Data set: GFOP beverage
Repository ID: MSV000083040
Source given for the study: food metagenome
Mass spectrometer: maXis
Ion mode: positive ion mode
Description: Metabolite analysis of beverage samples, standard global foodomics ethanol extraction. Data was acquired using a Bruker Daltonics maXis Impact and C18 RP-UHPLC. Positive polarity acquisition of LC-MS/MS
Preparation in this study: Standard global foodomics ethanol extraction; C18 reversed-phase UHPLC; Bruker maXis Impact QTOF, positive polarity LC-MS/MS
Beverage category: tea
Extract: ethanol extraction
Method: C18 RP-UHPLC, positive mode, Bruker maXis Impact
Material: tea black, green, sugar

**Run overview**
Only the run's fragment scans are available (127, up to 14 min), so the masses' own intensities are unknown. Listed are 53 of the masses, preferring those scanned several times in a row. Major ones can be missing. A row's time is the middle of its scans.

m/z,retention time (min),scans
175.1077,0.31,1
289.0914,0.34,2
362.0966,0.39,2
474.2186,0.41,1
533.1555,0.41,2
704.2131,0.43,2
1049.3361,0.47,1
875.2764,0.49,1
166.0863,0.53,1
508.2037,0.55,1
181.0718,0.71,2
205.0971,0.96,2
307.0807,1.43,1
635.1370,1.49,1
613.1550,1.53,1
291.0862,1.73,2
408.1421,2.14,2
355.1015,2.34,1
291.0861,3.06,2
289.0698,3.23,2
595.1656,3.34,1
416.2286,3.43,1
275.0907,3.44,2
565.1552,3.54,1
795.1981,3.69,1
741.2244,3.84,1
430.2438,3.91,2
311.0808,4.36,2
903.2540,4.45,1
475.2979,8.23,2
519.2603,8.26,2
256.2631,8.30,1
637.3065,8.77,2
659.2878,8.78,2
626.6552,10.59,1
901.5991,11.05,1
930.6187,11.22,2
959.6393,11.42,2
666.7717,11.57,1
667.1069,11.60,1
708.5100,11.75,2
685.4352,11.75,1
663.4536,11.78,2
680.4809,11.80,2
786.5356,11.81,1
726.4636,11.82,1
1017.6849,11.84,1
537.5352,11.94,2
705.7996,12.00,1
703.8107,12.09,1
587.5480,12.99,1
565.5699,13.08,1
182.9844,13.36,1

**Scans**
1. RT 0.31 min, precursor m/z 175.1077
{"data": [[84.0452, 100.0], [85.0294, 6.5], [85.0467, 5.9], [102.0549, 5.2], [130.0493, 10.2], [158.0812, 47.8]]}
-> [M+H]+ of Theanine (C7H14N2O3); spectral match. CCNC(=O)CCC(N)C(=O)O. Belongs to Organic acids and derivatives / Carboxylic acids and derivatives.
Fragment ions: 158.0812 C7H12NO3+; 130.0493 C5H8NO3+; 102.0549 C4H8NO2+ (*CCC(N)C(=O)O); 85.0294 C4H5O2+; 84.0452 C4H6NO+

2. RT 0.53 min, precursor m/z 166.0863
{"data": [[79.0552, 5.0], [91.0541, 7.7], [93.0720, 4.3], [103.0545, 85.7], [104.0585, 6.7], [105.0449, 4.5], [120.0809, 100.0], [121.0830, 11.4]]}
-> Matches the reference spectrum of Phenylalanine. Formula C9H11NO2, ion [M+H]+, structure NC(Cc1ccccc1)C(=O)O. Class: Carboxylic acids and derivatives.
Fragment ions: 120.0809 C8H10N+ phenylalanine immonium; 103.0545 C8H7+; 91.0541 C7H7+ benzyl/tropylium

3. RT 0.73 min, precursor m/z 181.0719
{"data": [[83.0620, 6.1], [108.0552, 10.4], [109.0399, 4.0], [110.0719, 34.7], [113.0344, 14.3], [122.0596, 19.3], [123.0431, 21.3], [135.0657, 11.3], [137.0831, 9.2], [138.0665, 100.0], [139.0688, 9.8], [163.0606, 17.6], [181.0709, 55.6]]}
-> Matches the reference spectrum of Theobromine. Formula C7H8N4O2, ion [M+H]+, structure Cn1cnc2c1c(=O)[nH]c(=O)n2C. Class: Organoheterocyclic compounds / Imidazopyrimidines.
Fragment ions: 181.0709 C7H9N4O2+ precursor; 163.0606 C7H7N4O+; 138.0665 C6H8N3O+; 135.0657 C6H7N4+; 113.0344 C4H5N2O2+; 110.0719 C5H8N3+; 109.0399 C5H5N2O+; 108.0552 C5H6N3+

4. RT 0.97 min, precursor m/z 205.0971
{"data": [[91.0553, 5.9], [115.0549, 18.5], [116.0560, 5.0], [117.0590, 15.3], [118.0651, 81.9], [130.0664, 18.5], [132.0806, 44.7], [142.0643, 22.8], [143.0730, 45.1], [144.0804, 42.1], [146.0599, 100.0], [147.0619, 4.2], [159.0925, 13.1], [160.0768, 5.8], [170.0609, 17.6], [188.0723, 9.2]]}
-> C11H12N2O2, seen as [M+H]+. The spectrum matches Tryptophan, OC(=O)C(N)Cc1c[nH]c2ccccc12 (MSI level 2).
Fragment ions: 170.0609 C11H8NO+; 159.0925 C10H11N2+ tryptophan immonium; 146.0599 C9H8NO+; 144.0804 C10H10N+; 143.0730 C10H9N+•; 142.0643 C10H8N+; 132.0806 C9H10N+ (*Cc1c[nH]c2ccccc12); 118.0651 C8H8N+ (*c1c[nH]c2ccccc12); 115.0549 C9H7+

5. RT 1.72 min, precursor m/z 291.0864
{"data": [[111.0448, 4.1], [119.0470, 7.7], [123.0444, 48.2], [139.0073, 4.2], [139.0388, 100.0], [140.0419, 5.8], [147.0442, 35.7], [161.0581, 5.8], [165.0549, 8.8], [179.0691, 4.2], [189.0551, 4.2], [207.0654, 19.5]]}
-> [M+H]+ of epicatechin (C15H14O6); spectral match. C1(c2ccc(O)c(O)c2)Oc2cc(O)cc(O)c2CC1O Alternative with the same formula: 3`,4,4`,5,7-Pentahydroxyflavan (Oc1cc(O)c2c(c1)OC(c1ccc(O)c(O)c1)CC2O).
Fragment ions: 207.0654 C11H11O4+; 189.0551 C11H9O3+; 165.0549 C9H9O3+; 147.0442 C9H7O2+; 139.0388 C7H7O3+; 123.0444 C7H7O2+

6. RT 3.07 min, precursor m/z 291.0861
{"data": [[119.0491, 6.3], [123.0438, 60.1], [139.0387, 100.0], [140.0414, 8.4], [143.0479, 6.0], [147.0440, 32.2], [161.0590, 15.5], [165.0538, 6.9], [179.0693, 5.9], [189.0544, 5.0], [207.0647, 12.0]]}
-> [M+H]+ of epicatechin (C15H14O6); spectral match. Oc1cc(O)c2c(c1)OC(c1ccc(O)c(O)c1)C(O)C2 Ambiguous: 3`,4,4`,5,7-Pentahydroxyflavan (Oc1cc(O)c2c(c1)OC(c1ccc(O)c(O)c1)CC2O) fits too. Compound class: Phenylpropanoids and polyketides > Flavonoids.
Fragment ions: 207.0647 C11H11O4+; 189.0544 C11H9O3+; 179.0693 C10H11O3+; 165.0538 C9H9O3+; 161.0590 C10H9O2+; 147.0440 C9H7O2+; 139.0387 C7H7O3+; 123.0438 C7H7O2+; 119.0491 C8H7O+

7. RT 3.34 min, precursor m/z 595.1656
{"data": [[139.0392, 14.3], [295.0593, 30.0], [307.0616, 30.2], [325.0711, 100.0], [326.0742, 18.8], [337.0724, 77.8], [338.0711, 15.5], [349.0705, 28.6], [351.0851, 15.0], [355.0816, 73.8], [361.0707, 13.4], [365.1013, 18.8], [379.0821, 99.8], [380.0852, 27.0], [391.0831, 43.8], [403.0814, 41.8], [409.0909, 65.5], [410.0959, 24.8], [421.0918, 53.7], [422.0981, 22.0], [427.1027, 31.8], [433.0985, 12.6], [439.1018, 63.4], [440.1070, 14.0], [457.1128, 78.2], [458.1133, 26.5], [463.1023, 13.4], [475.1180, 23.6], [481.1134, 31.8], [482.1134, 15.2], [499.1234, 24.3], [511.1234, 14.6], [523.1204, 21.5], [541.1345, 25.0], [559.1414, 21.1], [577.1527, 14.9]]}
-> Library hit: Vicenin 2; C27H30O15; [M+H]+; O=c1cc(-c2ccc(O)cc2)oc2c(C3OC(CO)C(O)C(O)C3O)c(O)c(C3OC(CO)C(O)C(O)C3O)c(O)c12. The spectrum does not separate it from 5,7-dihydroxy-3-(4-hydroxyphenyl)-6,8-bis[3,4,5-trihydroxy-6-(hydroxymethyl)oxan-2-yl]chromen-4-one (O=c1c(-c2ccc(O)cc2)coc2c(C3OC(CO)C(O)C(O)C3O)c(O)c(C3OC(CO)C(O)C(O)C3O)c(O)c12).
Fragment ions: 541.1345 C27H25O12+; 511.1234 C26H23O11+; 499.1234 C25H23O11+; 481.1134 C25H21O10+; 463.1023 C25H19O9+; 457.1128 C23H21O10+; 427.1027 C22H19O9+; 365.1013 C21H17O6+; 355.0816 C19H15O7+; 351.0851 C20H15O6+; 325.0711 C18H13O6+; 295.0593 C17H11O5+

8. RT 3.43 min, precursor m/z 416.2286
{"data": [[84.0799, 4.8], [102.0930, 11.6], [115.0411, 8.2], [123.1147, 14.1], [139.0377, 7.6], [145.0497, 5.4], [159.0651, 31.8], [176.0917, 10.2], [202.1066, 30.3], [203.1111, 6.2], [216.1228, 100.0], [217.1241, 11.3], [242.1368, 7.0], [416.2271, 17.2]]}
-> C20H34NO8+; most likely C20H33NO8 as [M+H]+. No structure assigned.
Ranked candidates for C20H33NO8 [M+H]+: COC(=O)CCC(=O)OCCN1C(C)(C)CC(OC(=O)CCC(=O)O)CC1(C)C (in silico): 0.17; other: 0.83
Fragment ions: 416.2271 C20H34NO8+ precursor; 216.1228 C10H18NO4+; 202.1066 C9H16NO4+; 176.0917 C7H14NO4+; 159.0651 C7H11O4+; 145.0497 C6H9O4+; 84.0799 C5H10N+

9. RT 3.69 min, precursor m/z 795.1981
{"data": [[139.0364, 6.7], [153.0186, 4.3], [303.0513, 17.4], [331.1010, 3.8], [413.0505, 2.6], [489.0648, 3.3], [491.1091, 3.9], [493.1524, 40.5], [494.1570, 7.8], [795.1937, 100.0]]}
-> C33H40NaO21+; most likely C33H40O21 as [M+Na]+. No structure assigned.
Ranked candidates for C33H40O21 [M+Na]+: quercetin-3-O-glc-1-3-rham-1-6-glucoside, CC1OC(OCC2OC(Oc3c(-c4ccc(O)c(O)c4)oc4cc(O)cc(O)c4c3=O)C(O)C(O)C2O)C(O)C(OC2OC(CO)C(O)C(O)C2O)C1O: 0.11; Quercetin 3-O-glucosylrutinoside, CC1OC(OCC2OC(Oc3c(-c4ccc(O)c(O)c4)oc4cc(O)cc(O)c4c3=O)C(O)C(O)C2O)C(O)C(O)C1OC1OC(CO)C(O)C(O)C1O: 0.04; other: 0.85
Fragment ions: 795.1937 C33H40NaO21+ precursor; 493.1524 C18H30NaO14+; 491.1091 C12H27O20+; 413.0505 C20H13O10+; 153.0186 C7H5O4+; 139.0364 C5H8NaO3+

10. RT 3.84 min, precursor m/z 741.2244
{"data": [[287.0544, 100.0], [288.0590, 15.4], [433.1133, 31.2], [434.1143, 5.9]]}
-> C33H41O19+; most likely C33H40O19 as [M+H]+. No structure assigned. Class: Flavonoids.
Ranked candidates for C33H40O19 [M+H]+: CC1OC(Oc2cc(O)c3c(=O)c(OC4OC(C)C(O)C(O)C4OC4OC(CO)C(O)C(O)C4O)c(-c4ccc(O)cc4)oc3c2)C(O)C(O)C1O: 0.13; CC1OC(Oc2cc(O)c3c(=O)c(OC4OC(C)C(OC5OC(CO)C(O)C(O)C5O)C(O)C4O)c(-c4ccc(O)cc4)oc3c2)C(O)C(O)C1O: 0.13; Kaempferol-3-Glucoside-2''-Rhamnoside-7-Rhamnoside, CC1OC(Oc2cc(O)c3c(=O)c(OC4OC(CO)C(O)C(O)C4OC4OC(C)C(O)C(O)C4O)c(-c4ccc(O)cc4)oc3c2)C(O)C(O)C1O: 0.08; CC1OC(Oc2c(-c3ccc(O)cc3)oc3cc(OC4OC(CO)C(O)C(O)C4OC4OC(C)C(O)C(O)C4O)cc(O)c3c2=O)C(O)C(O)C1O: 0.08; other: 0.58
Fragment ions: 433.1133 C21H21O10+; 287.0544 C15H11O6+

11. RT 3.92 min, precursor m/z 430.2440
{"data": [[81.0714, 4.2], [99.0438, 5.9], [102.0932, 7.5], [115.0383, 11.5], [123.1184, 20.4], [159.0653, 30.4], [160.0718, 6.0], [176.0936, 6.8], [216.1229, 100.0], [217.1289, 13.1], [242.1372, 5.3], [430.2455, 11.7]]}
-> [M+H]+ of C21H35NO8, probably COC(=O)CCC(=O)OCCN1C(C)(C)CC(OC(=O)CCC(=O)OC)CC1(C)C. Class: Carboxylic acids and derivatives.
Ranked candidates for C21H35NO8 [M+H]+: COC(=O)CCC(=O)OCCN1C(C)(C)CC(OC(=O)CCC(=O)OC)CC1(C)C: 0.78; other: 0.22
Fragment ions: 430.2455 C21H36NO8+ precursor; 216.1229 C10H18NO4+; 159.0653 C7H11O4+ (*CCOC(=O)CCC(=O)OC); 115.0383 C5H7O3+ (*C(=O)CCC(=O)OC); 99.0438 C5H7O2+

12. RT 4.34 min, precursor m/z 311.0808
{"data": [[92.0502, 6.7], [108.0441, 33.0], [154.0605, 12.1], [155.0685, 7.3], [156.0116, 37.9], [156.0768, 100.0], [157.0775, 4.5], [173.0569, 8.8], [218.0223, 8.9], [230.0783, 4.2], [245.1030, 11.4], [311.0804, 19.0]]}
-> [M+H]+ of C12H14N4O4S, probably Sulfadimethoxine, COc1cc(NS(=O)(=O)c2ccc(N)cc2)nc(OC)n1.
Ranked candidates for C12H14N4O4S [M+H]+: Sulfadimethoxine, COc1cc(NS(=O)(=O)c2ccc(N)cc2)nc(OC)n1: 0.79; sulphamoprine, COc1cc(OC)nc(NS(=O)(=O)c2ccc(N)cc2)n1: 0.09; Sulfadoxine, COc1ncnc(NS(=O)(=O)c2ccc(N)cc2)c1OC: 0.05; other: 0.07
Fragment ions: 311.0804 C12H15N4O4S+ precursor; 245.1030 C12H13N4O2+; 218.0223 C6H8N3O4S+ (*S(=O)(=O)Nc1cc(OC)nc(OC)n1); 156.0768 C6H10N3O2+ (*Nc1cc(OC)nc(OC)n1); 156.0116 C6H6NO2S+ (*S(=O)(=O)c1ccc(N)cc1); 154.0605 C6H8N3O2+ (*Nc1cc(OC)nc(OC)n1); 108.0441 C6H6NO+; 92.0502 C6H6N+ (*c1ccc(N)cc1)

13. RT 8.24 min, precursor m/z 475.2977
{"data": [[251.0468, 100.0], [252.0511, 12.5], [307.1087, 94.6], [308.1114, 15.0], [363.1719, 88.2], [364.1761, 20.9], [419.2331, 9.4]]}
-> C28H44O4P+; most likely C28H43O4P as [M+H]+. No structure assigned. Class: Organic phosphoric acids and derivatives.
Fragment ions: 419.2331 C24H36O4P+; 363.1719 C20H28O4P+; 307.1087 C16H20O4P+; 251.0468 C12H12O4P+

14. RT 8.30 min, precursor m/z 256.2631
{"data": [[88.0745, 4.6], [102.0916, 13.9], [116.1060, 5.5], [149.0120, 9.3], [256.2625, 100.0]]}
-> C16H34NO+; most likely C16H33NO as [M+H]+. No structure assigned.
Ranked candidates for C16H33NO [M+H]+: Palmitamide, CCCCCCCCCCCCCCCC(N)=O: 0.38; other: 0.62
Fragment ions: 256.2625 C16H34NO+ precursor; 116.1060 C6H14NO+; 102.0916 C5H12NO+

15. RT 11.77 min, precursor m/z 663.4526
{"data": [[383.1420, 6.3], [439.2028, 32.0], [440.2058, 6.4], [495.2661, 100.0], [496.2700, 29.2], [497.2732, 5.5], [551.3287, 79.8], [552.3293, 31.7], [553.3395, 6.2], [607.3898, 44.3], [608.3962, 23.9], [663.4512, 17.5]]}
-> [M+H]+, C42H63O4P, c1c(C(C)(C)C)ccc(OP(=O)(Oc2ccc(C(C)(C)C)cc2C(C)(C)C)Oc2ccc(C(C)(C)C)cc2C(C)(C)C)c1C(C)(C)C, Tris(2,4-di-tert-butylphenyl)phosphate [level 2].
Fragment ions: 663.4512 C42H64O4P+ precursor; 607.3898 C38H56O4P+; 551.3287 C34H48O4P+; 495.2661 C30H40O4P+; 439.2028 C26H32O4P+; 383.1420 C22H24O4P+

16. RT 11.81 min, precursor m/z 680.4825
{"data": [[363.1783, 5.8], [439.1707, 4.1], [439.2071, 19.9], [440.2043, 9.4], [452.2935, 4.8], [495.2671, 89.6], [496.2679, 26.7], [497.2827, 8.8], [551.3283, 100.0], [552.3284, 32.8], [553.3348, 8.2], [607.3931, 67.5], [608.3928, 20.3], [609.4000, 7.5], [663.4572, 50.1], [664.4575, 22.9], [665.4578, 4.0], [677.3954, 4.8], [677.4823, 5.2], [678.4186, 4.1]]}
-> Appears at about the same time as scan 15, and the two masses fit one molecule, C42H63O4P, as [M+H]+ there and [M+NH4]+ here. [M+NH4]+ of C42H63O4P, probably Tris(2,4-di-tert-butylphenyl)phosphate, CC(C)(C)c1ccc(OP(=O)(Oc2ccc(C(C)(C)C)cc2C(C)(C)C)Oc2ccc(C(C)(C)C)cc2C(C)(C)C)c(C(C)(C)C)c1. Class: Organic phosphoric acids and derivatives.
Ranked candidates for C42H63O4P [M+NH4]+: Tris(2,4-di-tert-butylphenyl)phosphate, CC(C)(C)c1ccc(OP(=O)(Oc2ccc(C(C)(C)C)cc2C(C)(C)C)Oc2ccc(C(C)(C)C)cc2C(C)(C)C)c(C(C)(C)C)c1: 0.80; other: 0.20
Fragment ions: 607.3931 C38H56O4P+; 551.3283 C34H48O4P+; 497.2827 C30H42O4P+; 495.2671 C30H40O4P+; 452.2935 C25H43NO4P+

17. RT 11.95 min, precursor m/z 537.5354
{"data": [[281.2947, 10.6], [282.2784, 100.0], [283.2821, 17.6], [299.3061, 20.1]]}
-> Tentatively N-[2-(hexadecanoylamino)ethyl]hexadecanamide, CCCCCCCCCCCCCCCC(=O)NCCNC(=O)CCCCCCCCCCCCCCC or a related isomer (C34H68N2O2, [M+H]+). Class: Fatty Acyls.
Fragment ions: 299.3061 C18H39N2O+; 282.2784 C18H36NO+; 281.2947 C18H37N2+

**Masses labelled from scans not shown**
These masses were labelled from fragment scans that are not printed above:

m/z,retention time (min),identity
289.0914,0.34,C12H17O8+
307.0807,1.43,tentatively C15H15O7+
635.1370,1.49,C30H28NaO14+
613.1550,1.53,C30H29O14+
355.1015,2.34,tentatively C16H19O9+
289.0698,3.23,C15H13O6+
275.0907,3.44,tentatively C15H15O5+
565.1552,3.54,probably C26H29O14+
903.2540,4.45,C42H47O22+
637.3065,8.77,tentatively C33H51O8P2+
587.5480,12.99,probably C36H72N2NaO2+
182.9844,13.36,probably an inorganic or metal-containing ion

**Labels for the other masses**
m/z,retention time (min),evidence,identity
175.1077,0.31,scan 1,"putatively Theanine, C7H14N2O3 [M+H]+"
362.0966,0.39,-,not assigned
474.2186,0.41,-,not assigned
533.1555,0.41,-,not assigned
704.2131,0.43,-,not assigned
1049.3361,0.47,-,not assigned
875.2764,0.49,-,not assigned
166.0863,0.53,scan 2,"putatively Phenylalanine, C9H11NO2 [M+H]+"
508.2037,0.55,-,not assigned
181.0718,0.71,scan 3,"putatively Theobromine, C7H8N4O2 [M+H]+"
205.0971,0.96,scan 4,"putatively Tryptophan, C11H12N2O2 [M+H]+"
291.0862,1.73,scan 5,"putatively epicatechin or an isomer, C15H14O6 [M+H]+"
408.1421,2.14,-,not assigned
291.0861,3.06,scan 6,"putatively epicatechin or an isomer, C15H14O6 [M+H]+"
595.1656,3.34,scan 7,"putatively Vicenin 2 or an isomer, C27H30O15 [M+H]+"
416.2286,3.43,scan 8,probably C20H33NO8 [M+H]+
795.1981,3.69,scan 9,probably C33H40O21 [M+Na]+
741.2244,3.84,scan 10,probably C33H40O19 [M+H]+
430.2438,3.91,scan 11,"likely COC(=O)CCC(=O)OCCN1C(C)(C)CC(OC(=O)CCC(=O)OC)CC1(C)C, C21H35NO8 [M+H]+, usually a lab contaminant"
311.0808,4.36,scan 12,"likely Sulfadimethoxine, C12H14N4O4S [M+H]+, often an added standard"
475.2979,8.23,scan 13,probably C28H43O4P [M+H]+
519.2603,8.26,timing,probably [M+2Na-H]+ of the molecule that gives 475.2979 (C28H43O4P)
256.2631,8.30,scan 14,probably C16H33NO [M+H]+
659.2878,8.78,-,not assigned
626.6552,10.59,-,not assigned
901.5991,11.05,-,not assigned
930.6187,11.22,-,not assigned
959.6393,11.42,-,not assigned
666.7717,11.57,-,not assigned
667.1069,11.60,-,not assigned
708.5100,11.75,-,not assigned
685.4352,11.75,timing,"probably [M+Na]+ of the molecule that gives 663.4536 (putatively Tris(2,4-di-tert-butylphenyl)phosphate), usually a lab contaminant"
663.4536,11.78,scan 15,"putatively Tris(2,4-di-tert-butylphenyl)phosphate, C42H63O4P [M+H]+, usually a lab contaminant"
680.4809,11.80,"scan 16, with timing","probably [M+NH4]+ of the molecule that gives 663.4536 (putatively Tris(2,4-di-tert-butylphenyl)phosphate), usually a lab contaminant"
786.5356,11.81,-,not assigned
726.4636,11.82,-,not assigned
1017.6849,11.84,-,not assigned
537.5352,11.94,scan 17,"tentatively N-[2-(hexadecanoylamino)ethyl]hexadecanamide or an isomer, C34H68N2O2 [M+H]+, usually a lab contaminant"
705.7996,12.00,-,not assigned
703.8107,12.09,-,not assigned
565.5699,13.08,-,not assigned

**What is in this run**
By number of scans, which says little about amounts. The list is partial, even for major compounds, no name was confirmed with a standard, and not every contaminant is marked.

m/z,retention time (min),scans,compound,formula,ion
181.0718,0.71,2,putatively Theobromine,C7H8N4O2,[M+H]+
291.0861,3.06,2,putatively epicatechin or an isomer,C15H14O6,[M+H]+
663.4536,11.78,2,"putatively Tris(2,4-di-tert-butylphenyl)phosphate, usually a lab contaminant",C42H63O4P,[M+H]+
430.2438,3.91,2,"likely COC(=O)CCC(=O)OCCN1C(C)(C)CC(OC(=O)CCC(=O)OC)CC1(C)C, usually a lab contaminant",C21H35NO8,[M+H]+
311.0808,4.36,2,"likely Sulfadimethoxine, often an added standard",C12H14N4O4S,[M+H]+
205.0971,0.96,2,putatively Tryptophan,C11H12N2O2,[M+H]+
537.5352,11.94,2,"tentatively N-[2-(hexadecanoylamino)ethyl]hexadecanamide or an isomer, usually a lab contaminant",C34H68N2O2,[M+H]+
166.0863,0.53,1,putatively Phenylalanine,C9H11NO2,[M+H]+
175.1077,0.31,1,putatively Theanine,C7H14N2O3,[M+H]+
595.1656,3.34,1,putatively Vicenin 2 or an isomer,C27H30O15,[M+H]+